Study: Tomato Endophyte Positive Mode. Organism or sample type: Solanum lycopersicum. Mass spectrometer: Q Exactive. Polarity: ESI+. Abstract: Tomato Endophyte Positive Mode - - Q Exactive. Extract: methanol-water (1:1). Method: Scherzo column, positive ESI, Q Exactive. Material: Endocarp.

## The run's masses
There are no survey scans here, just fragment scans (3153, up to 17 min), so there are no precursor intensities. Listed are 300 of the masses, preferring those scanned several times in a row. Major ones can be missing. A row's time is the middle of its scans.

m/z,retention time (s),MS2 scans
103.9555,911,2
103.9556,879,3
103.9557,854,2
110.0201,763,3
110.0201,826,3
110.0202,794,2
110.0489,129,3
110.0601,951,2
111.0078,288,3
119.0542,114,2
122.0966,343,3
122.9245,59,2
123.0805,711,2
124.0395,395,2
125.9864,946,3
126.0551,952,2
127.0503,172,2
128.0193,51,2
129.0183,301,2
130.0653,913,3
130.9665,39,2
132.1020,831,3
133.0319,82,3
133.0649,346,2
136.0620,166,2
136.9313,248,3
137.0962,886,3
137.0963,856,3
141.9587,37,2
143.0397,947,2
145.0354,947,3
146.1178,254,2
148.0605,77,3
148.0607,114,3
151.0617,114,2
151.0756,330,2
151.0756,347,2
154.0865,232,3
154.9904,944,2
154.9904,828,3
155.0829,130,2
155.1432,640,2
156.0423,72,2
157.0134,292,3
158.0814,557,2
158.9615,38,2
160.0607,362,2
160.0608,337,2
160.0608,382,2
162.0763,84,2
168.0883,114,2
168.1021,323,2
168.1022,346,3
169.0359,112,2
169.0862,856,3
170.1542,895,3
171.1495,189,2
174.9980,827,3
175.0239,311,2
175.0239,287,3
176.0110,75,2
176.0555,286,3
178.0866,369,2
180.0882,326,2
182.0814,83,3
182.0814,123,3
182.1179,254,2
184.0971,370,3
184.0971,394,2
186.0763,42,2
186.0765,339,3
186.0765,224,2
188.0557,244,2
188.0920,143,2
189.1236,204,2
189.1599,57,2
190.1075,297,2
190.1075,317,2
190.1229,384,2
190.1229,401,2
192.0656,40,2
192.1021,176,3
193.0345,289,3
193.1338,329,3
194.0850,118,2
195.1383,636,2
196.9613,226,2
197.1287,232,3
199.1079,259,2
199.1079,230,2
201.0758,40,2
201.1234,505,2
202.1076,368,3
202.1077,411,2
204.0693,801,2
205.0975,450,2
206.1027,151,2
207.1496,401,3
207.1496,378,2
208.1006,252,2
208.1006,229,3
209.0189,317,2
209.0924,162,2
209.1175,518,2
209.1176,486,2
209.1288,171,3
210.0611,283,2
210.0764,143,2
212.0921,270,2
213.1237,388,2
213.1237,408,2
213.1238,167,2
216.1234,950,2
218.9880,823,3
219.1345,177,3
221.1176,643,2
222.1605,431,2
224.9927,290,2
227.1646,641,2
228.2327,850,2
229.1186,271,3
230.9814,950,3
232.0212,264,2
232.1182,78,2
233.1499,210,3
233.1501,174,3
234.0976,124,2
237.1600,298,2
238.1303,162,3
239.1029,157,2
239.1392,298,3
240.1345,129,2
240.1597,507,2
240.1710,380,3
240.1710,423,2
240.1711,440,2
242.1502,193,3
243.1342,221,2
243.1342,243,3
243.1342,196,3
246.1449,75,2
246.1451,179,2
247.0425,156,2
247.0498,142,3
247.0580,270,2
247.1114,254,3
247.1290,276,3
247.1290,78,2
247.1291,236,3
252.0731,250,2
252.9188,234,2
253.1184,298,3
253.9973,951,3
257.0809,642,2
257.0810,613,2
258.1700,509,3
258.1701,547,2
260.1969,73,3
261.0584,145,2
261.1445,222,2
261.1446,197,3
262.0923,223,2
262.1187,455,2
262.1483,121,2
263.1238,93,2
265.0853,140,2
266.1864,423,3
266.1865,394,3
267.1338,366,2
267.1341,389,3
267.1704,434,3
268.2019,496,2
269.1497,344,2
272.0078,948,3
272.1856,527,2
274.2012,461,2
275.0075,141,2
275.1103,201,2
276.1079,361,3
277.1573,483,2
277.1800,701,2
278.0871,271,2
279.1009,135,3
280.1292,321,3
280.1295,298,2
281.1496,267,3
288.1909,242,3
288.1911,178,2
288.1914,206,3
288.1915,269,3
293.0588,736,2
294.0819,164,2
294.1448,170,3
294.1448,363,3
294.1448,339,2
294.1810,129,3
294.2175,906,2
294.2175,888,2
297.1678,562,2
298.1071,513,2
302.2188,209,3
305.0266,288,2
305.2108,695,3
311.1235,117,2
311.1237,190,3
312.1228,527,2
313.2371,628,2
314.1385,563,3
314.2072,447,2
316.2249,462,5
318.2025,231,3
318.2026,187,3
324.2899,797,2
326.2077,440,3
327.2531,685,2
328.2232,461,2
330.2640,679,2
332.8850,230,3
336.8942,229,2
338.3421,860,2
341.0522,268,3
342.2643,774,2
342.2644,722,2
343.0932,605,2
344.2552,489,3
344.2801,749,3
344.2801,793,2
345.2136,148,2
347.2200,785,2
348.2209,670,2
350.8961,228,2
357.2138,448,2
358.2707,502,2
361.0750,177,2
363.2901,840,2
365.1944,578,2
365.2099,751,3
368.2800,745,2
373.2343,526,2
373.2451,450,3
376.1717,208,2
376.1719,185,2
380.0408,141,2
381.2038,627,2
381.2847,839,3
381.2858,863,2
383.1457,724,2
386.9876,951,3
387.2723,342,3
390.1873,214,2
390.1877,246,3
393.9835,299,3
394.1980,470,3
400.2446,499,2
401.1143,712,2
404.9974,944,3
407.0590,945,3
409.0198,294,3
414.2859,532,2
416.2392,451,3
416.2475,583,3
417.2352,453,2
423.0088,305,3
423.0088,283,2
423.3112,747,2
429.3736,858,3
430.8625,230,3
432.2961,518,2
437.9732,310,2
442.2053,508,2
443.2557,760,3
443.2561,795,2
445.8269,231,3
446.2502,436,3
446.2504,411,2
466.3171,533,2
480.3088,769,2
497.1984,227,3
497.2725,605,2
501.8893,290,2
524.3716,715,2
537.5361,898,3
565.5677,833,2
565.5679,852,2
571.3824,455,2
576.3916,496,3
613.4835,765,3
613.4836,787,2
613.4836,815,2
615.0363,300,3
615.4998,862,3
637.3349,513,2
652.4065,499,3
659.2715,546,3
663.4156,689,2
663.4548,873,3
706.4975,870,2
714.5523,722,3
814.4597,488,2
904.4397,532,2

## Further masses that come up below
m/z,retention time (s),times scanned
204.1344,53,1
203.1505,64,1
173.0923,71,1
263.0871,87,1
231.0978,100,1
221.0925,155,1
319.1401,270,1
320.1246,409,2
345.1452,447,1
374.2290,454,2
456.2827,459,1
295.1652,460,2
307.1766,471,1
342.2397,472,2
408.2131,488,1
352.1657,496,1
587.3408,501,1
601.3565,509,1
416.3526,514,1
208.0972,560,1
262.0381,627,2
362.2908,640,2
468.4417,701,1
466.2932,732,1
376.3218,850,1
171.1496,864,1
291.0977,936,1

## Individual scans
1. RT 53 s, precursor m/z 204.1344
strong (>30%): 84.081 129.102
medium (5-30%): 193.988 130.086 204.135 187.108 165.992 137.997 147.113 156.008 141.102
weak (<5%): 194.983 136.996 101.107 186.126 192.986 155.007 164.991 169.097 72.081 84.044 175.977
[M+H]+ of C8H17N3O3; probably GK dipeptide, NCCCCC(NC(=O)CN)C(=O)O or a near isomer. Class: Carboxylic acids and derivatives.
Peak assignments: m/z 84.081 C5H10N+ loss of C3H8N2O3; m/z 129.102 C6H13N2O+ loss of C2H5NO2; m/z 130.086 C6H12NO2+ loss of C2H6N2O; m/z 141.102 C7H13N2O+ loss of CH5NO2; m/z 147.113 C6H15N2O2+ loss of C2H3NO; m/z 187.108 C8H15N2O3+ loss of NH3; m/z 204.135 C8H18N3O3+ precursor

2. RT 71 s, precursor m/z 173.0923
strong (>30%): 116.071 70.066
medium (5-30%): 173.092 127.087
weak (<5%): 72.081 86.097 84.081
[M+H]+ of C7H12N2O3: Glycyl-L-proline, NCC(=O)N1CCCC1C(=O)O, or an isomer much like it. Class: Carboxylic acids and derivatives.
Peak assignments: m/z 70.066 C4H8N+ loss of C3H5NO3; m/z 116.071 C5H10NO2+ loss of C2H3NO; m/z 127.087 C6H11N2O+ loss of CH2O2; m/z 173.092 C7H13N2O3+ precursor

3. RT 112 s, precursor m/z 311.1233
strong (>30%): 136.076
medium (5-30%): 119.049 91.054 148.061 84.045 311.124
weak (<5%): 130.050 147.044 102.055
[M+H]+ of C14H18N2O6; probably tyrosylglutamic acid, NC(Cc1ccc(O)cc1)C(=O)NC(CCC(=O)O)C(=O)O or a near isomer. Class: Carboxylic acids and derivatives.
Peak assignments: m/z 84.045 C4H6NO+; m/z 91.054 C7H7+; m/z 119.049 C8H7O+ loss of C6H12N2O5; m/z 136.076 C8H10NO+ loss of C6H9NO5; m/z 148.061 C5H10NO4+ loss of C9H9NO2; m/z 311.124 C14H19N2O6+ precursor

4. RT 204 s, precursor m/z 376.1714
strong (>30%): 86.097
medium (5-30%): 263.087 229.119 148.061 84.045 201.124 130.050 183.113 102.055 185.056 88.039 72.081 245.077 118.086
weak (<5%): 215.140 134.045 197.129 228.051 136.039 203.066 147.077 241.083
Tentatively Ile-Asp-Glu, CCC(C)C(N)C(=O)NC(CC(=O)O)C(=O)NC(CCC(=O)O)C(=O)O or a related isomer (C15H25N3O8, [M+H]+). Class: Polypeptides.
Possible structures for C15H25N3O8 [M+H]+ (probability): Ile-Asp-Glu, CCC(C)C(N)C(=O)NC(CC(=O)O)C(=O)NC(CCC(=O)O)C(=O)O 38%; Leu-Asp-Glu, CC(C)CC(N)C(=O)NC(CC(=O)O)C(=O)NC(CCC(=O)O)C(=O)O 5%; none of these 57%
Peak assignments: m/z 72.081 C4H10N+; m/z 84.045 C4H6NO+; m/z 86.097 C5H12N+; m/z 88.039 C3H6NO2+; m/z 102.055 C4H8NO2+; m/z 118.086 C5H12NO2+; m/z 130.050 C5H8NO3+; m/z 134.045 C4H8NO4+; m/z 148.061 C5H10NO4+; m/z 183.113 C9H15N2O2+ loss of C6H11NO6; m/z 185.056 C7H9N2O4+ loss of C8H17NO4; m/z 201.124 C9H17N2O3+ loss of C6H9NO5; m/z 215.140 C10H19N2O3+ loss of C5H7NO5; m/z 229.119 C10H17N2O4+ loss of C5H9NO4; m/z 245.077 C9H13N2O6+ loss of C6H13NO2; m/z 263.087 C9H15N2O7+ loss of C6H11NO

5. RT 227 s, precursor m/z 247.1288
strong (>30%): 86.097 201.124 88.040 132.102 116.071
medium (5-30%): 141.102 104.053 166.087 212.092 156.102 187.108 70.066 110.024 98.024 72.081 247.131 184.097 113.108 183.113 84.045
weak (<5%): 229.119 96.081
Formula C10H18N2O5, ion [M+H]+. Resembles aspartylleucine (CC(C)CC(NC(=O)C(N)CC(=O)O)C(=O)O) but not peak for peak; possibly an isomer.
Peak assignments: m/z 70.066 C4H8N+ loss of C6H11NO5; m/z 72.081 C4H10N+ loss of C6H9NO5; m/z 84.045 C4H6NO+ loss of C6H13NO4; m/z 86.097 C5H12N+ loss of C5H7NO5; m/z 88.040 C3H6NO2+ loss of C7H13NO3; m/z 98.024 C4H4NO2+ loss of C6H15NO3; m/z 110.024 C5H4NO2+; m/z 113.108 C6H13N2+ loss of C4H6O5; m/z 116.071 C5H10NO2+ loss of C5H9NO3; m/z 132.102 C6H14NO2+ loss of C4H5NO3; m/z 141.102 C7H13N2O+ loss of C3H6O4; m/z 156.102 C8H14NO2+ loss of C2H5NO3; m/z 166.087 C9H12NO2+; m/z 183.113 C9H15N2O2+ loss of CH2O2 + H2O; m/z 184.097 C9H14NO3+ loss of CH5NO2; m/z 187.108 C8H15N2O3+ loss of C2H4O2; m/z 201.124 C9H17N2O3+ loss of CH2O2; m/z 212.092 C10H14NO4+ loss of H2O + NH3; m/z 229.119 C10H17N2O4+ loss of H2O; m/z 247.131 C10H19N2O5+ precursor

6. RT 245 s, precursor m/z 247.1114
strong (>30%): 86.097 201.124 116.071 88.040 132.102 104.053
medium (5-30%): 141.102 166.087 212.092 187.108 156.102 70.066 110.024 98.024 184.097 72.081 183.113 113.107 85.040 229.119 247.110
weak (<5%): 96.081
Tentatively Methionylproline, CSCCC(N)C(=O)N1CCCC1C(=O)O or a related isomer (C10H18N2O3S, [M+H]+). Class: Carboxylic acids and derivatives.
Peak assignments: m/z 70.066 C4H8N+ loss of C6H11NO3S; m/z 72.081 C4H10N+ loss of C6H9NO3S; m/z 85.040 C3H5N2O+ loss of C7H14O2S; m/z 86.097 C5H12N+ loss of C5H7NO3S; m/z 88.040 C3H6NO2+ loss of C7H13NOS; m/z 96.081 C6H10N+ loss of C4H9NO3S; m/z 98.024 C4H4NO2+ loss of C6H15NOS; m/z 104.053 C4H10NS+ loss of C6H9NO3; m/z 110.024 C5H4NO2+; m/z 113.107 C6H13N2+ loss of C4H6O3S; m/z 116.071 C5H10NO2+ loss of C5H9NOS; m/z 132.102 C6H14NO2+ loss of C4H5NOS; m/z 141.102 C7H13N2O+ loss of C3H6O2S; m/z 156.102 C8H14NO2+ loss of C2H5NOS; m/z 166.087 C9H12NO2+; m/z 183.113 C9H15N2O2+ loss of CH4OS; m/z 184.097 C9H14NO3+ loss of CH5NS; m/z 187.108 C8H15N2O3+ loss of C2H4S; m/z 201.124 C9H17N2O3+ loss of CH2S; m/z 247.110 C10H19N2O3S+ precursor

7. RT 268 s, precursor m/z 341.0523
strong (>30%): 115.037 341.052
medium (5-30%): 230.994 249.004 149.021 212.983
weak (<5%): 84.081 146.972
[M+Na]+ of C9H18O10S; probably O=S(=O)(O)CC1OC(OCC(O)CO)C(O)C(O)C1O or a near isomer. Class: Glycerolipids.
Peak assignments: m/z 115.037 C3H8NaO3+; m/z 249.004 C6H10NaO7S+ loss of C3H8O3; m/z 341.052 C9H18NaO10S+ precursor

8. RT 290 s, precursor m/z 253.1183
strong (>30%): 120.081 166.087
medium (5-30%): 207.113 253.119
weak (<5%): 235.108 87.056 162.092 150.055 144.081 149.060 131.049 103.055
Tentative: Ser-phe (C12H16N2O4, [M+H]+), NC(CO)C(=O)NC(Cc1ccccc1)C(=O)O, or a close isomer. Belongs to Organic acids and derivatives / Carboxylic acids and derivatives.
Peak assignments: m/z 87.056 C3H7N2O+ loss of C9H10O3; m/z 120.081 C8H10N+ loss of C4H7NO4; m/z 131.049 C9H7O+ loss of C3H10N2O3; m/z 144.081 C10H10N+ loss of C2H7NO4; m/z 149.060 C9H9O2+ loss of C3H8N2O2; m/z 162.092 C10H12NO+ loss of C2H5NO3; m/z 166.087 C9H12NO2+ loss of C3H5NO2; m/z 207.113 C11H15N2O2+ loss of CH2O2; m/z 235.108 C12H15N2O3+ loss of H2O; m/z 253.119 C12H17N2O4+ precursor

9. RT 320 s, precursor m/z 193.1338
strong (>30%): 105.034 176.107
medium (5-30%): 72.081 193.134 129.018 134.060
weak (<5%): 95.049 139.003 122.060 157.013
[M+H]+ of C11H16N2O, probably Aminobutyl benzamide, NCCCCNC(=O)c1ccccc1. Class: Benzene and substituted derivatives.
Possible structures for C11H16N2O [M+H]+ (probability): Aminobutyl benzamide, NCCCCNC(=O)c1ccccc1 75%; none of these 25%
Peak assignments: m/z 72.081 C4H10N+ (*CCCCN); m/z 105.034 C7H5O+ benzoyl; m/z 134.060 C8H8NO+ (*CNC(=O)c1ccccc1); m/z 176.107 C11H14NO+ loss of NH3; m/z 193.134 C11H17N2O+ precursor

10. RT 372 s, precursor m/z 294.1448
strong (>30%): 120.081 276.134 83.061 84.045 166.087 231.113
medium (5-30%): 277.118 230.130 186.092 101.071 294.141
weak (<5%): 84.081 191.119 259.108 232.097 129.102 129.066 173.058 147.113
Tentatively Gln-Phe, NC(=O)CCC(N)C(=O)NC(Cc1ccccc1)C(=O)O or a related isomer (C14H19N3O4, [M+H]+). Class: Carboxylic acids and derivatives.
Peak assignments: m/z 83.061 C4H7N2+; m/z 84.045 C4H6NO+; m/z 84.081 C5H10N+; m/z 101.071 C4H9N2O+ loss of C10H11NO3; m/z 120.081 C8H10N+ loss of C6H10N2O4; m/z 166.087 C9H12NO2+ loss of C5H8N2O2; m/z 186.092 C12H12NO+ loss of C2H8N2O3; m/z 191.119 C11H15N2O+ loss of C3H5NO3; m/z 230.130 C13H16N3O+ loss of CH2O2 + H2O; m/z 231.113 C13H15N2O2+ loss of CH5NO2; m/z 276.134 C14H18N3O3+ loss of H2O; m/z 277.118 C14H17N2O4+ loss of NH3

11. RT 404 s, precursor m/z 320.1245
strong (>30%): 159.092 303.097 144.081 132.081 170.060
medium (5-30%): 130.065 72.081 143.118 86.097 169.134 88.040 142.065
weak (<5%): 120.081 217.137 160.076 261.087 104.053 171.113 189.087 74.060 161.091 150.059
Tentatively Tryptophyl-Aspartate, NC(Cc1c[nH]c2ccccc12)C(=O)NC(CC(=O)O)C(=O)O or a related isomer (C15H17N3O5, [M+H]+). Class: Carboxylic acids and derivatives.
Peak assignments: m/z 72.081 C4H10N+; m/z 86.097 C5H12N+; m/z 88.040 C3H6NO2+; m/z 120.081 C8H10N+; m/z 130.065 C9H8N+ loss of C6H10N2O5; m/z 132.081 C9H10N+ loss of C6H8N2O5; m/z 142.065 C10H8N+ loss of C5H10N2O5; m/z 144.081 C10H10N+ loss of C5H8N2O5; m/z 159.092 C10H11N2+ loss of C5H7NO5; m/z 160.076 C10H10NO+ loss of C5H8N2O4; m/z 170.060 C11H8NO+ loss of C4H10N2O4; m/z 261.087 C13H13N2O4+ loss of C2H5NO; m/z 303.097 C15H15N2O5+ loss of NH3

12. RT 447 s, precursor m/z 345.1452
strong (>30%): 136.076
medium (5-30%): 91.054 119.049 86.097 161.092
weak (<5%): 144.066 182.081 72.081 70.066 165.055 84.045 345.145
Neutral formula C18H20N2O5 ([M+H]+); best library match Tyr-Tyr, SMILES NC(Cc1ccc(O)cc1)C(=O)NC(Cc1ccc(O)cc1)C(=O)O. Class: Organic acids and derivatives / Carboxylic acids and derivatives.
Peak assignments: m/z 91.054 C7H7+ benzyl/tropylium; m/z 119.049 C8H7O+; m/z 136.076 C8H10NO+ tyrosine immonium; m/z 165.055 C9H9O3+ (*C(Cc1ccc(O)cc1)C(=O)O); m/z 182.081 C9H12NO3+ (*NC(Cc1ccc(O)cc1)C(=O)O); m/z 345.145 C18H21N2O5+ precursor

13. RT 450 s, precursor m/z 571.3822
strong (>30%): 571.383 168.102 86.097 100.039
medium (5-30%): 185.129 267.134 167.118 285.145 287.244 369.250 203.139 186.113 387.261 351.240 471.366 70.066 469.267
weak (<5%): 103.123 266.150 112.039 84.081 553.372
[M+H]+ of C27H50N6O7, probably NCCCCCNC(=O)CCC(=O)NCCCCCNC(=O)CCC(=O)NCCCCCNC(=O)CCC(=O)O.
Possible structures for C27H50N6O7 [M+H]+ (probability): NCCCCCNC(=O)CCC(=O)NCCCCCNC(=O)CCC(=O)NCCCCCNC(=O)CCC(=O)O 73%; none of these 27%
Peak assignments: m/z 70.066 C4H8N+; m/z 86.097 C5H12N+ (*CCCCCN); m/z 100.039 C4H6NO2+; m/z 103.123 C5H15N2+ (*NCCCCCN); m/z 112.039 C5H6NO2+; m/z 167.118 C9H15N2O+; m/z 168.102 C9H14NO2+; m/z 185.129 C9H17N2O2+ (*C(=O)CCC(=O)NCCCCCN); m/z 186.113 C9H16NO3+ (*CCCCCNC(=O)CCC(=O)O); m/z 203.139 C9H19N2O3+ (*NCCCCCNC(=O)CCC(=O)O); m/z 266.150 C13H20N3O3+; m/z 267.134 C13H19N2O4+; m/z 285.145 C13H21N2O5+ (*C(=O)CCC(=O)NCCCCCNC(=O)CCC(=O)O); m/z 287.244 C14H31N4O2+ (*NCCCCCNC(=O)CCC(=O)NCCCCCN); m/z 369.250 C18H33N4O4+ (*C(=O)CCC(=O)NCCCCCNC(=O)CCC(=O)NCCCCCN); m/z 387.261 C18H35N4O5+ (*NCCCCCNC(=O)CCC(=O)NCCCCCNC(=O)CCC(=O)O); m/z 469.267 C22H37N4O7+ loss of C5H14N2; m/z 471.366 C23H47N6O4+ (*NCCCCCNC(=O)CCC(=O)NCCCCCNC(=O)CCC(=O)NCCCCCN); m/z 571.383 C27H51N6O7+ precursor

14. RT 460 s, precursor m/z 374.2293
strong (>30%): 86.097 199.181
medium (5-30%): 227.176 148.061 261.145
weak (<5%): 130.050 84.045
Tentatively Ile-Ile-Glu, CCC(C)C(N)C(=O)NC(C(=O)NC(CCC(=O)O)C(=O)O)C(C)CC or a related isomer (C17H31N3O6, [M+H]+).
Possible structures for C17H31N3O6 [M+H]+ (probability): Ile-Ile-Glu, CCC(C)C(N)C(=O)NC(C(=O)NC(CCC(=O)O)C(=O)O)C(C)CC 17%; Leu-Leu-Glu, CC(C)CC(N)C(=O)NC(CC(C)C)C(=O)NC(CCC(=O)O)C(=O)O 10%; Ile-Leu-Glu, CCC(C)C(N)C(=O)NC(CC(C)C)C(=O)NC(CCC(=O)O)C(=O)O 7%; Leu-Ile-Glu, CCC(C)C(NC(=O)C(N)CC(C)C)C(=O)NC(CCC(=O)O)C(=O)O 5%; none of these 61%
Peak assignments: m/z 86.097 C5H12N+; m/z 148.061 C5H10NO4+; m/z 199.181 C11H23N2O+ loss of C6H9NO5; m/z 227.176 C12H23N2O2+ loss of C5H9NO4; m/z 261.145 C11H21N2O5+ loss of C6H11NO

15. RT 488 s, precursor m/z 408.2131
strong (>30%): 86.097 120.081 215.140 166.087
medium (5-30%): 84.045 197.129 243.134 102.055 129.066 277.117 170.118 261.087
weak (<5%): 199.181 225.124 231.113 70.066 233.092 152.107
Tentatively Glu-Ile-Phe, CCC(C)C(NC(=O)C(N)CCC(=O)O)C(=O)NC(Cc1ccccc1)C(=O)O or a related isomer (C20H29N3O6, [M+H]+). Class: Polypeptides.
Peak assignments: m/z 84.045 C4H6NO+; m/z 86.097 C5H12N+; m/z 102.055 C4H8NO2+; m/z 120.081 C8H10N+; m/z 129.066 C5H9N2O2+; m/z 166.087 C9H12NO2+; m/z 170.118 C9H16NO2+; m/z 197.129 C10H17N2O2+; m/z 199.181 C11H23N2O+; m/z 215.140 C10H19N2O3+ loss of C10H11NO3; m/z 225.124 C11H17N2O3+ loss of C9H13NO3; m/z 231.113 C13H15N2O2+ loss of C7H15NO4; m/z 243.134 C11H19N2O4+ loss of C9H11NO2; m/z 261.087 C13H13N2O4+ loss of C7H17NO2; m/z 277.117 C14H17N2O4+ loss of C6H13NO2

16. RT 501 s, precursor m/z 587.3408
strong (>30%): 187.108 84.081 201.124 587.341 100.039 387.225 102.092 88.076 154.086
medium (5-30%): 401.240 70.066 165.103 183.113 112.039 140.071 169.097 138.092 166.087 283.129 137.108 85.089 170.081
desmethylenylnocardamine, C26H46N6O9, [M+H]+, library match (level 2). SMILES N1CCCCN(O)C(=O)CCC(=O)NCCCCCN(O)C(=O)CCC(=O)NCCCCCN(O)C(=O)CCC1=O.
Peak assignments: m/z 70.066 C4H8N+; m/z 84.081 C5H10N+; m/z 88.076 C4H10NO+; m/z 100.039 C4H6NO2+; m/z 102.092 C5H12NO+; m/z 112.039 C5H6NO2+; m/z 137.108 C8H13N2+; m/z 138.092 C8H12NO+; m/z 140.071 C7H10NO2+; m/z 154.086 C8H12NO2+; m/z 165.103 C9H13N2O+; m/z 166.087 C9H12NO2+; m/z 169.097 C8H13N2O2+; m/z 170.081 C8H12NO3+; m/z 183.113 C9H15N2O2+; m/z 187.108 C8H15N2O3+; m/z 201.124 C9H17N2O3+; m/z 283.129 C13H19N2O5+; m/z 387.225 C17H31N4O6+; m/z 401.240 C18H33N4O6+ loss of C8H14N2O3; m/z 587.341 C26H47N6O9+ precursor

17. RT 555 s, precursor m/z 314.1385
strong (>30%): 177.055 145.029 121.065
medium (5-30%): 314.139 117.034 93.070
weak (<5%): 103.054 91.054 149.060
[M+H]+, C18H19NO4, COc1cc(C=CC(=O)NCCc2ccc(O)cc2)ccc1O, feruloyltyramine [level 2].
Peak assignments: m/z 91.054 C7H7+ benzyl/tropylium; m/z 93.070 C7H9+; m/z 103.054 C8H7+; m/z 117.034 C8H5O+ loss of C10H15NO3; m/z 121.065 C8H9O+ (*CCc1ccc(O)cc1); m/z 145.029 C9H5O2+ loss of C9H15NO2; m/z 149.060 C9H9O2+ (*C=Cc1ccc(O)c(OC)c1); m/z 177.055 C10H9O3+ feruloyl acylium; m/z 314.139 C18H20NO4+ precursor

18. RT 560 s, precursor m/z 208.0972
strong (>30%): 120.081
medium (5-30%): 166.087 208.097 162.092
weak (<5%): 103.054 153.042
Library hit: N-acetylphenylalanine; C11H13NO3; [M+H]+; c1cccc(CC(NC(C)=O)C(=O)O)c1.
Peak assignments: m/z 103.054 C8H7+ loss of C3H7NO3; m/z 120.081 C8H10N+ phenylalanine immonium; m/z 162.092 C10H12NO+ loss of CH2O2; m/z 166.087 C9H12NO2+ loss of C2H2O; m/z 208.097 C11H14NO3+ precursor

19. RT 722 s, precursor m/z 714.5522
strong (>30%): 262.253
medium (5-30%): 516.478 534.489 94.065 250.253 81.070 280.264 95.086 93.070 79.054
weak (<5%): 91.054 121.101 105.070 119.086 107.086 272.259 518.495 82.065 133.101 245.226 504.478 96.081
A weak lead: HexCer 34:2;O3, C40H75NO9, [M+H]+.
Peak assignments: m/z 79.054 C6H7+; m/z 81.070 C6H9+; m/z 91.054 C7H7+; m/z 93.070 C7H9+; m/z 94.065 C6H8N+; m/z 95.086 C7H11+; m/z 105.070 C8H9+; m/z 107.086 C8H11+; m/z 119.086 C9H11+; m/z 121.101 C9H13+; m/z 250.253 C17H32N+; m/z 262.253 C18H32N+; m/z 272.259 C16H34NO2+; m/z 280.264 C18H34NO+; m/z 516.478 C34H62NO2+ loss of C6H14O7; m/z 534.489 C34H64NO3+ loss of C6H12O6

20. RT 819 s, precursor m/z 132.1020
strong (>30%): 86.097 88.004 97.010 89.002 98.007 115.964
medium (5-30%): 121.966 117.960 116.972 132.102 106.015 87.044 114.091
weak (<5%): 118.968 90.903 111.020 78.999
Tentatively Leucine, CC(C)CC(N)C(=O)O or a related isomer (C6H13NO2, [M+H]+). Much of the strong signal is not assigned to this ion.

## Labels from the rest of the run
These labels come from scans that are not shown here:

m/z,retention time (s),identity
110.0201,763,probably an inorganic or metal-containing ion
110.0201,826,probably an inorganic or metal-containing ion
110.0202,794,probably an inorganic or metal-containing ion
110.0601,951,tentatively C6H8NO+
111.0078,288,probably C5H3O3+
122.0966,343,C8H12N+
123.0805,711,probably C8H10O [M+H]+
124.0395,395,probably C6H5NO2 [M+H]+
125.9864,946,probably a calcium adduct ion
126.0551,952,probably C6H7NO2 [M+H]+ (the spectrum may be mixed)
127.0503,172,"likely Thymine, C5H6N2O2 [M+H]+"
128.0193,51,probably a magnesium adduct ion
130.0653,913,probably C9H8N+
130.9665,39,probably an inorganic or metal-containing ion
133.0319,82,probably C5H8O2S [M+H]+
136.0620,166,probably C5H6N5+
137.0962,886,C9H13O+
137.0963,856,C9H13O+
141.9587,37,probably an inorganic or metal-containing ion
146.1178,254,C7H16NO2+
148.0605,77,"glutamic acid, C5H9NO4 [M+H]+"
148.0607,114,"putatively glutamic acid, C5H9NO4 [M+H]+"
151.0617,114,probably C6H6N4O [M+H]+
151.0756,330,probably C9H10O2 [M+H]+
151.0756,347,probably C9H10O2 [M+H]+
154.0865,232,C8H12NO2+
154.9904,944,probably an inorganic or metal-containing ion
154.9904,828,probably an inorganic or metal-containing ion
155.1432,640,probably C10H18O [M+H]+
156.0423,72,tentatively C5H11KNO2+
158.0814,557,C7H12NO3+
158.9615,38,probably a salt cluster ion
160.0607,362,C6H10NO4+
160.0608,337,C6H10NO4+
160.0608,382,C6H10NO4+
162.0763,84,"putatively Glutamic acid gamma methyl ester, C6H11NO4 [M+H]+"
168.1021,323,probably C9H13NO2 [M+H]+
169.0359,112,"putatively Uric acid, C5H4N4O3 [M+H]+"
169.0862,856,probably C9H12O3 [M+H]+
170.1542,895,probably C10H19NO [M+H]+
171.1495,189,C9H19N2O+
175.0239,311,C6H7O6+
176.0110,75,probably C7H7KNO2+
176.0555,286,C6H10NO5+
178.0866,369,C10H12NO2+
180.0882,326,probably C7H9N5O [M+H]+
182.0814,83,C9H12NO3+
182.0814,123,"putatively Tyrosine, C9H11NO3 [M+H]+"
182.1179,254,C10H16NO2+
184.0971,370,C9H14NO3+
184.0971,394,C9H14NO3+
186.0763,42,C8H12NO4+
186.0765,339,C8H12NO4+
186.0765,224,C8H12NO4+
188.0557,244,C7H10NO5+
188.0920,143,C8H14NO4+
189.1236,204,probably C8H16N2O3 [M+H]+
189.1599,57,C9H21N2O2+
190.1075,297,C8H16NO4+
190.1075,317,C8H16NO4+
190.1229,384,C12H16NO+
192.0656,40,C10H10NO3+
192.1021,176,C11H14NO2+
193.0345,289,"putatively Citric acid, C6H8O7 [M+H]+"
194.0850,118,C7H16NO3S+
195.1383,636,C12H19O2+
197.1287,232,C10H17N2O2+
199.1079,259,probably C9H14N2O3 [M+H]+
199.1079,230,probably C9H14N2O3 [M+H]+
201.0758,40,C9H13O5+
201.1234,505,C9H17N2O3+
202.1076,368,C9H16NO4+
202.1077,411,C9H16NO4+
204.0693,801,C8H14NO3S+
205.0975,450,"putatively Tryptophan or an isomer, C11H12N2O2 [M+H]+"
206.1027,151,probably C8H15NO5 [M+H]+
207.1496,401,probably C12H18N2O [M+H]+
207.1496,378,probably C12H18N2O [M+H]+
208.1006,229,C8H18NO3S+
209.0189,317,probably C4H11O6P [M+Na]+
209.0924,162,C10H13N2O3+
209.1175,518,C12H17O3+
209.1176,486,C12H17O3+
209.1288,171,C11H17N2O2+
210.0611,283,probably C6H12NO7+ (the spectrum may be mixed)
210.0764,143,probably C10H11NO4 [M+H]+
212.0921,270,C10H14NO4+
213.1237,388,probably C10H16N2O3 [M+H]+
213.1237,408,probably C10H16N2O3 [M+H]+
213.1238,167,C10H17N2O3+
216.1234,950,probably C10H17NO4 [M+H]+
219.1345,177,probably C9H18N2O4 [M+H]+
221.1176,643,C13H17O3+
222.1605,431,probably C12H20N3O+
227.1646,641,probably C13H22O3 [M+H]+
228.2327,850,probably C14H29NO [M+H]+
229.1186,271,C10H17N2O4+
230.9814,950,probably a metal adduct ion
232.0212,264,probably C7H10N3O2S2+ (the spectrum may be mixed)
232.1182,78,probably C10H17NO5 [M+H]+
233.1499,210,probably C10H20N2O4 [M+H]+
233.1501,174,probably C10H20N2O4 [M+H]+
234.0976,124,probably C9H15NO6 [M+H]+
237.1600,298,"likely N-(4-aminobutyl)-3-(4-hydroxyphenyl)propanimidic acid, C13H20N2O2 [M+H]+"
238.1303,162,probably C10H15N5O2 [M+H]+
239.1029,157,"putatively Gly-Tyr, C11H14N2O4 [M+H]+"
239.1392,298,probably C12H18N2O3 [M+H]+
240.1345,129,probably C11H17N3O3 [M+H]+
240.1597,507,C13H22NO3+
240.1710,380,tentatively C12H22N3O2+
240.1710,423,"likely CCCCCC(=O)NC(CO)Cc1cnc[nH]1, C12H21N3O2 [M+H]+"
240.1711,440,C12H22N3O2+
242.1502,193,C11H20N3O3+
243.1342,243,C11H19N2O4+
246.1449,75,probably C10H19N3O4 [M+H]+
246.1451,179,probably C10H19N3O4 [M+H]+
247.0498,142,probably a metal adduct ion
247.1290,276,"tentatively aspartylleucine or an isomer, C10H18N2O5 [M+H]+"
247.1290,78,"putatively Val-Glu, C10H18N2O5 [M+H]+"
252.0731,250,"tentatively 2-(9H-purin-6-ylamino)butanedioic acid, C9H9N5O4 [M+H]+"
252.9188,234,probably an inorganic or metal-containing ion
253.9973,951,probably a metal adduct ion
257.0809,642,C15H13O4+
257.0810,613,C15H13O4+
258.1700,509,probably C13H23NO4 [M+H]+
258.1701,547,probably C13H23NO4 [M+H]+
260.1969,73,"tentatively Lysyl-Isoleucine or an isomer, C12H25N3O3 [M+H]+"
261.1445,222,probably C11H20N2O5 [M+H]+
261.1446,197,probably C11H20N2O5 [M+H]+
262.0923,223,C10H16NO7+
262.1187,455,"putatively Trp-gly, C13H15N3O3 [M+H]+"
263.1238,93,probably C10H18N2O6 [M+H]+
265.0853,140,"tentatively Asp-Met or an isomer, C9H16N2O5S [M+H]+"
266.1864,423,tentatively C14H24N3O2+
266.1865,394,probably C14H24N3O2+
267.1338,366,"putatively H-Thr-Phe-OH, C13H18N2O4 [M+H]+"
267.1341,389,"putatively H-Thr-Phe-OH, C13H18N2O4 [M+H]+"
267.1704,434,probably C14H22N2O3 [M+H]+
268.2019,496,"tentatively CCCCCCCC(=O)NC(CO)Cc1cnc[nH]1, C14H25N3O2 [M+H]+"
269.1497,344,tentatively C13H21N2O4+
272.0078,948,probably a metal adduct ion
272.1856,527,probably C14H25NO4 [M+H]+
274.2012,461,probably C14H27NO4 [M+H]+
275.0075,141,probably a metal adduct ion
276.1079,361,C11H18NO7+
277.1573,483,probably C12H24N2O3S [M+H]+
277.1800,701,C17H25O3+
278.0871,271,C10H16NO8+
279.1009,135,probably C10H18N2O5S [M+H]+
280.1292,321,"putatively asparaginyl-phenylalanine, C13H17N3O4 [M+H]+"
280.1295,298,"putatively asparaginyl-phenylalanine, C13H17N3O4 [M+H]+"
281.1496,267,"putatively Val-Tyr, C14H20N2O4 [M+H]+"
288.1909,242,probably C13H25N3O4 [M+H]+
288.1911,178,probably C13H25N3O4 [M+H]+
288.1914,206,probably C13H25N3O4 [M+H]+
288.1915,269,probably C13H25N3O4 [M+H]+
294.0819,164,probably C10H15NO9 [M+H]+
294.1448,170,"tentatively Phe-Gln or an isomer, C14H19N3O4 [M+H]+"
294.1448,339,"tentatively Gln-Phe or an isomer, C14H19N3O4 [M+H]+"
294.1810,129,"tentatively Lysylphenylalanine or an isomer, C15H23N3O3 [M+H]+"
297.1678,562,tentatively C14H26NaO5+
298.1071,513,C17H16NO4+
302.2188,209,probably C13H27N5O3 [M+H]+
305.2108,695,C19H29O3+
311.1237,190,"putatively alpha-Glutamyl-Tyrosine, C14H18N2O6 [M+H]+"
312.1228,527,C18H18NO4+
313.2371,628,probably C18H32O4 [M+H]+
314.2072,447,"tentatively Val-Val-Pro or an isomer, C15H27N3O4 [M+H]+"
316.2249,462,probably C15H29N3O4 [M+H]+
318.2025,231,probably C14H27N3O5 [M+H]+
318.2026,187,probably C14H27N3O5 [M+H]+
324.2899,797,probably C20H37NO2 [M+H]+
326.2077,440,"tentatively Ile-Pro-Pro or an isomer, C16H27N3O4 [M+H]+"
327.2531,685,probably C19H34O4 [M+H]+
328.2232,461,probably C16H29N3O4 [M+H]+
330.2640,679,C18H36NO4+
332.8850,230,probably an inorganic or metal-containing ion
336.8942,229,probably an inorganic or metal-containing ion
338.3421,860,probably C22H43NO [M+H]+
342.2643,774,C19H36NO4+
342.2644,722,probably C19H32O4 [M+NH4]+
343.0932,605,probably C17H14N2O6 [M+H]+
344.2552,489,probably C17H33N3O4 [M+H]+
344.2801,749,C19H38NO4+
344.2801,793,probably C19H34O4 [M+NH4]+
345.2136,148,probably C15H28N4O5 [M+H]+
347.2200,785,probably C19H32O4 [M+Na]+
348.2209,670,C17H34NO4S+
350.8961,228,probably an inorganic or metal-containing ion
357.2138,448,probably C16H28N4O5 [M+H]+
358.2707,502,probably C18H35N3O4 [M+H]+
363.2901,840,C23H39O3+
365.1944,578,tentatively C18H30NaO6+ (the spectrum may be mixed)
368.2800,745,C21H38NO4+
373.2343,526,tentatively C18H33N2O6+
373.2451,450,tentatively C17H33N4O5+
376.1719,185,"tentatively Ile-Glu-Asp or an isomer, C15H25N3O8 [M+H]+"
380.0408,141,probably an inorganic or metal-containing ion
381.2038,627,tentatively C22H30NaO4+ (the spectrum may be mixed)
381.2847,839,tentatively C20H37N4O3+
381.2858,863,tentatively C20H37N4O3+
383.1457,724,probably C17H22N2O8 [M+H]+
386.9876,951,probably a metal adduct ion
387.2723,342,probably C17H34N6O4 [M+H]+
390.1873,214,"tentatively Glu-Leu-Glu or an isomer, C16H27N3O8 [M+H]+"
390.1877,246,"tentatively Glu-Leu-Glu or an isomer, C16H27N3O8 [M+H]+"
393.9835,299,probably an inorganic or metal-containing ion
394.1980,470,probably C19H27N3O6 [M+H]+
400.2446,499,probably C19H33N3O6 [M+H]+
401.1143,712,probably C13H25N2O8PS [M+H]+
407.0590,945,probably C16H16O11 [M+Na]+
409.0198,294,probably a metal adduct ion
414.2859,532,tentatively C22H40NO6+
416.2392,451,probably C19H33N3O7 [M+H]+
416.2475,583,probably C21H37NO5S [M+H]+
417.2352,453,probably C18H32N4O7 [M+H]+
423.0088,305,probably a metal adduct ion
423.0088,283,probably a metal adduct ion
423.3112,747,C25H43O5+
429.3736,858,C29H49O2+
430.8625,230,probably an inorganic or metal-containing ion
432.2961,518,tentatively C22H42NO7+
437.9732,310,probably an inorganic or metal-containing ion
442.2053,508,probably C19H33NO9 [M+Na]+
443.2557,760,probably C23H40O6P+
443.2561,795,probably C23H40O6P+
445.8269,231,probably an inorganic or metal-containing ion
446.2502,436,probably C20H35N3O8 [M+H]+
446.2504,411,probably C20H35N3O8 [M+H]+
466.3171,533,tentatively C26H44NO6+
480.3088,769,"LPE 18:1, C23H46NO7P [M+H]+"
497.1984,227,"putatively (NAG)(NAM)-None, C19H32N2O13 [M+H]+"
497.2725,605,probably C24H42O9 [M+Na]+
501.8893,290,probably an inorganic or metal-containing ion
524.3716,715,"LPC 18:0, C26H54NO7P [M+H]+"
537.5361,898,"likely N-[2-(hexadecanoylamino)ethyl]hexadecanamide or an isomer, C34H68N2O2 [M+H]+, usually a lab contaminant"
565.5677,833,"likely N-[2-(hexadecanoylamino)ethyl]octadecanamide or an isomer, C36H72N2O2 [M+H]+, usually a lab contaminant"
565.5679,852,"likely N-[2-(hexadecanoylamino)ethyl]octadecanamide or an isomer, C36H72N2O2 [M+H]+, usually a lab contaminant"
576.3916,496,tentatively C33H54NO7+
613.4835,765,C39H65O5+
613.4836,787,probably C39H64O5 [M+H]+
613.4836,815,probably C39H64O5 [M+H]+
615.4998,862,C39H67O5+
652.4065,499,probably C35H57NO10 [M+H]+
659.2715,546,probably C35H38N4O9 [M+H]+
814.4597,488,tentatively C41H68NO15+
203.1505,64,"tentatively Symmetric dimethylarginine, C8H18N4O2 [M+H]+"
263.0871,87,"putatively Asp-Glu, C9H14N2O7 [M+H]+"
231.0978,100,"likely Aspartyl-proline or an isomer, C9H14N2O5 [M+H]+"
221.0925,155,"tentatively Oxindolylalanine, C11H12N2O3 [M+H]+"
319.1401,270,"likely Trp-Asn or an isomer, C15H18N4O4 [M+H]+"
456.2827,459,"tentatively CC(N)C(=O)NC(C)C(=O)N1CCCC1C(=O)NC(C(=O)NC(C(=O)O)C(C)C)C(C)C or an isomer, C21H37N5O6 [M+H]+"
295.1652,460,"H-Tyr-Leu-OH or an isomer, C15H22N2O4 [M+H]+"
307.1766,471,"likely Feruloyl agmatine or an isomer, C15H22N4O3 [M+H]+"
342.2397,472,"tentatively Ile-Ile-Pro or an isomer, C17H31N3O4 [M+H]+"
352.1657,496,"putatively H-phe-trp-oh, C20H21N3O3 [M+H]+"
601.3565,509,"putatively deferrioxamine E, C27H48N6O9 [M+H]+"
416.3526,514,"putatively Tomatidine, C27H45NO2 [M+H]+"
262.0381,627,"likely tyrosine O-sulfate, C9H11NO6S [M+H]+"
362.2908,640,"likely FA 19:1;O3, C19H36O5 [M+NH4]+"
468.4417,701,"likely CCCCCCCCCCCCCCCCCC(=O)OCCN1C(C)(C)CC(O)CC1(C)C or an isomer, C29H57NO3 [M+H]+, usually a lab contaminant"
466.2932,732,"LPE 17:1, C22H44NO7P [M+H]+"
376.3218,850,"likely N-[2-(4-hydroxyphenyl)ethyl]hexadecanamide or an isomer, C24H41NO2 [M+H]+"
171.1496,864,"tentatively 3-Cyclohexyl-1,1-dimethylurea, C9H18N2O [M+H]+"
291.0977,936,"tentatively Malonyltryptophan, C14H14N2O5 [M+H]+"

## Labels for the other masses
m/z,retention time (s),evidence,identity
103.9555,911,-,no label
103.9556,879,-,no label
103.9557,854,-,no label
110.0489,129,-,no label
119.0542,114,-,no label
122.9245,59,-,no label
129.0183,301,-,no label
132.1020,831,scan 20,"tentatively Leucine or an isomer, C6H13NO2 [M+H]+ (the spectrum may be mixed)"
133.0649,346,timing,probably [M+H-H2O]+ of the molecule that gives 151.0756 (C9H10O2)
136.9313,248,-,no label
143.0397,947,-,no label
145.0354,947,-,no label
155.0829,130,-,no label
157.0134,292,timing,probably [M+H-2H2O]+ of the molecule that gives 193.0345 (putatively Citric acid)
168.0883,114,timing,probably [M+NH4]+ of the molecule that gives 151.0617 (C6H6N4O)
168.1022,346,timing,probably [M+NH4]+ of the molecule that gives 151.0756 (C9H10O2)
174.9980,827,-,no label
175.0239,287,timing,probably [M+H-H2O]+ of the molecule that gives 193.0345 (putatively Citric acid)
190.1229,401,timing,probably [M+H-NH3]+ of the molecule that gives 207.1496 (C12H18N2O)
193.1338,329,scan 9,"likely Aminobutyl benzamide, C11H16N2O [M+H]+"
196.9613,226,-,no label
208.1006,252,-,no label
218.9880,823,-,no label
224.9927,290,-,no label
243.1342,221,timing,probably [M+H-H2O]+ of the molecule that gives 261.1445 (C11H20N2O5)
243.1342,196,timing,probably [M+H-H2O]+ of the molecule that gives 261.1446 (C11H20N2O5)
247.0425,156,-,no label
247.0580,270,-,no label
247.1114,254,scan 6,"tentatively Methionylproline or an isomer, C10H18N2O3S [M+H]+"
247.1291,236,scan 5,"tentatively aspartylleucine or an isomer, C10H18N2O5 [M+H]+"
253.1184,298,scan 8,"tentatively Ser-phe or an isomer, C12H16N2O4 [M+H]+"
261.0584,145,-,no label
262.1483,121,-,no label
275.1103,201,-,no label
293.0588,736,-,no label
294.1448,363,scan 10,"tentatively Gln-Phe or an isomer, C14H19N3O4 [M+H]+"
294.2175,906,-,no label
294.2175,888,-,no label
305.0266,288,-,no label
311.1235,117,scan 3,"likely tyrosylglutamic acid or an isomer, C14H18N2O6 [M+H]+"
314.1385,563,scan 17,"putatively feruloyltyramine, C18H19NO4 [M+H]+"
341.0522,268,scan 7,"likely O=S(=O)(O)CC1OC(OCC(O)CO)C(O)C(O)C1O or an isomer, C9H18O10S [M+Na]+"
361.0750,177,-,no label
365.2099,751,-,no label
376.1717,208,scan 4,"tentatively Ile-Asp-Glu or an isomer, C15H25N3O8 [M+H]+"
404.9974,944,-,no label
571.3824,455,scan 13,"likely NCCCCCNC(=O)CCC(=O)NCCCCCNC(=O)CCC(=O)NCCCCCNC(=O)CCC(=O)O, C27H50N6O7 [M+H]+, usually a lab contaminant"
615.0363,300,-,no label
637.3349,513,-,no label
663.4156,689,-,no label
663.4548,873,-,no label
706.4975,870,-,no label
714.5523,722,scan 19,"tentatively HexCer 34:2;O3, C40H75NO9 [M+H]+"
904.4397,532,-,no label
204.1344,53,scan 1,"likely GK dipeptide or an isomer, C8H17N3O3 [M+H]+"
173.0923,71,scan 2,"Glycyl-L-proline or an isomer, C7H12N2O3 [M+H]+"
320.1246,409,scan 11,"tentatively Tryptophyl-Aspartate or an isomer, C15H17N3O5 [M+H]+"
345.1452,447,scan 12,"putatively Tyr-Tyr, C18H20N2O5 [M+H]+"
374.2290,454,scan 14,"tentatively Ile-Ile-Glu or an isomer, C17H31N3O6 [M+H]+"
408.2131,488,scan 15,"tentatively Glu-Ile-Phe or an isomer, C20H29N3O6 [M+H]+"
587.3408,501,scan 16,"putatively desmethylenylnocardamine, C26H46N6O9 [M+H]+"
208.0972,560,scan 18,"putatively N-acetylphenylalanine, C11H13NO3 [M+H]+"

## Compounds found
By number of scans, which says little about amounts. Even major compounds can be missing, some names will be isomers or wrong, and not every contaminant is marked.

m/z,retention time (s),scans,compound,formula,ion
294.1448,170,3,tentatively Phe-Gln or an isomer,C14H19N3O4,[M+H]+
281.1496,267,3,putatively Val-Tyr,C14H20N2O4,[M+H]+
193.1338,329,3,likely Aminobutyl benzamide,C11H16N2O,[M+H]+
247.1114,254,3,tentatively Methionylproline or an isomer,C10H18N2O3S,[M+H]+
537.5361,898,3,"likely N-[2-(hexadecanoylamino)ethyl]hexadecanamide or an isomer, usually a lab contaminant",C34H68N2O2,[M+H]+
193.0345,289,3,putatively Citric acid,C6H8O7,[M+H]+
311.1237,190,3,putatively alpha-Glutamyl-Tyrosine,C14H18N2O6,[M+H]+
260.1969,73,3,tentatively Lysyl-Isoleucine or an isomer,C12H25N3O3,[M+H]+
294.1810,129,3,tentatively Lysylphenylalanine or an isomer,C15H23N3O3,[M+H]+
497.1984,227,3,putatively (NAG)(NAM)-None,C19H32N2O13,[M+H]+
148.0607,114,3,putatively glutamic acid,C5H9NO4,[M+H]+
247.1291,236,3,tentatively aspartylleucine or an isomer,C10H18N2O5,[M+H]+
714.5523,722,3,tentatively HexCer 34:2;O3,C40H75NO9,[M+H]+
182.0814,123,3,putatively Tyrosine,C9H11NO3,[M+H]+
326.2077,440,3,tentatively Ile-Pro-Pro or an isomer,C16H27N3O4,[M+H]+
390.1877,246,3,tentatively Glu-Leu-Glu or an isomer,C16H27N3O8,[M+H]+
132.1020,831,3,tentatively Leucine or an isomer (the spectrum may be mixed),C6H13NO2,[M+H]+
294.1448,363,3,tentatively Gln-Phe or an isomer,C14H19N3O4,[M+H]+
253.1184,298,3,tentatively Ser-phe or an isomer,C12H16N2O4,[M+H]+
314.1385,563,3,putatively feruloyltyramine,C18H19NO4,[M+H]+
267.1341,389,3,putatively H-Thr-Phe-OH,C13H18N2O4,[M+H]+
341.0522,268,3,likely O=S(=O)(O)CC1OC(OCC(O)CO)C(O)C(O)C1O or an isomer,C9H18O10S,[M+Na]+
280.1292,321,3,putatively asparaginyl-phenylalanine,C13H17N3O4,[M+H]+
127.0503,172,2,likely Thymine,C5H6N2O2,[M+H]+
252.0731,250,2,tentatively 2-(9H-purin-6-ylamino)butanedioic acid,C9H9N5O4,[M+H]+
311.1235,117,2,likely tyrosylglutamic acid or an isomer,C14H18N2O6,[M+H]+
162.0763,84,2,putatively Glutamic acid gamma methyl ester,C6H11NO4,[M+H]+
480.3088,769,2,LPE 18:1,C23H46NO7P,[M+H]+
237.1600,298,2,likely N-(4-aminobutyl)-3-(4-hydroxyphenyl)propanimidic acid,C13H20N2O2,[M+H]+
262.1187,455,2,putatively Trp-gly,C13H15N3O3,[M+H]+
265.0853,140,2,tentatively Asp-Met or an isomer,C9H16N2O5S,[M+H]+
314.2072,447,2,tentatively Val-Val-Pro or an isomer,C15H27N3O4,[M+H]+
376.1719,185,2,tentatively Ile-Glu-Asp or an isomer,C15H25N3O8,[M+H]+
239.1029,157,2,putatively Gly-Tyr,C11H14N2O4,[M+H]+
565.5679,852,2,"likely N-[2-(hexadecanoylamino)ethyl]octadecanamide or an isomer, usually a lab contaminant",C36H72N2O2,[M+H]+
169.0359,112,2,putatively Uric acid,C5H4N4O3,[M+H]+
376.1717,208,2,tentatively Ile-Asp-Glu or an isomer,C15H25N3O8,[M+H]+
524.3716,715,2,LPC 18:0,C26H54NO7P,[M+H]+
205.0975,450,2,putatively Tryptophan or an isomer,C11H12N2O2,[M+H]+
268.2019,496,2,tentatively CCCCCCCC(=O)NC(CO)Cc1cnc[nH]1,C14H25N3O2,[M+H]+
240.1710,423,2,likely CCCCCC(=O)NC(CO)Cc1cnc[nH]1,C12H21N3O2,[M+H]+
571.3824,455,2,"likely NCCCCCNC(=O)CCC(=O)NCCCCCNC(=O)CCC(=O)NCCCCCNC(=O)CCC(=O)O, usually a lab contaminant",C27H50N6O7,[M+H]+
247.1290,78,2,putatively Val-Glu,C10H18N2O5,[M+H]+
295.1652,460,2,H-Tyr-Leu-OH or an isomer,C15H22N2O4,[M+H]+
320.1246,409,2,tentatively Tryptophyl-Aspartate or an isomer,C15H17N3O5,[M+H]+
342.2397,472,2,tentatively Ile-Ile-Pro or an isomer,C17H31N3O4,[M+H]+
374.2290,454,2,tentatively Ile-Ile-Glu or an isomer,C17H31N3O6,[M+H]+
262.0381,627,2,likely tyrosine O-sulfate,C9H11NO6S,[M+H]+
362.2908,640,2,likely FA 19:1;O3,C19H36O5,[M+NH4]+
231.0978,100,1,likely Aspartyl-proline or an isomer,C9H14N2O5,[M+H]+
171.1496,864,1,"tentatively 3-Cyclohexyl-1,1-dimethylurea",C9H18N2O,[M+H]+
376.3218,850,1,likely N-[2-(4-hydroxyphenyl)ethyl]hexadecanamide or an isomer,C24H41NO2,[M+H]+
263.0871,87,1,putatively Asp-Glu,C9H14N2O7,[M+H]+
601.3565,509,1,putatively deferrioxamine E,C27H48N6O9,[M+H]+
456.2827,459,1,tentatively CC(N)C(=O)NC(C)C(=O)N1CCCC1C(=O)NC(C(=O)NC(C(=O)O)C(C)C)C(C)C or an isomer,C21H37N5O6,[M+H]+
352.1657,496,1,putatively H-phe-trp-oh,C20H21N3O3,[M+H]+
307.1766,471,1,likely Feruloyl agmatine or an isomer,C15H22N4O3,[M+H]+
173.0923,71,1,Glycyl-L-proline or an isomer,C7H12N2O3,[M+H]+
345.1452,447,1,putatively Tyr-Tyr,C18H20N2O5,[M+H]+
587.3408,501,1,putatively desmethylenylnocardamine,C26H46N6O9,[M+H]+
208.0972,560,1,putatively N-acetylphenylalanine,C11H13NO3,[M+H]+
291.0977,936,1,tentatively Malonyltryptophan,C14H14N2O5,[M+H]+
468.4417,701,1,"likely CCCCCCCCCCCCCCCCCC(=O)OCCN1C(C)(C)CC(O)CC1(C)C or an isomer, usually a lab contaminant",C29H57NO3,[M+H]+
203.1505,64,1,tentatively Symmetric dimethylarginine,C8H18N4O2,[M+H]+
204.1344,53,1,likely GK dipeptide or an isomer,C8H17N3O3,[M+H]+
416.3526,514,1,putatively Tomatidine,C27H45NO2,[M+H]+
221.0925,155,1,tentatively Oxindolylalanine,C11H12N2O3,[M+H]+
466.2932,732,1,LPE 17:1,C22H44NO7P,[M+H]+
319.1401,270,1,likely Trp-Asn or an isomer,C15H18N4O4,[M+H]+
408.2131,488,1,tentatively Glu-Ile-Phe or an isomer,C20H29N3O6,[M+H]+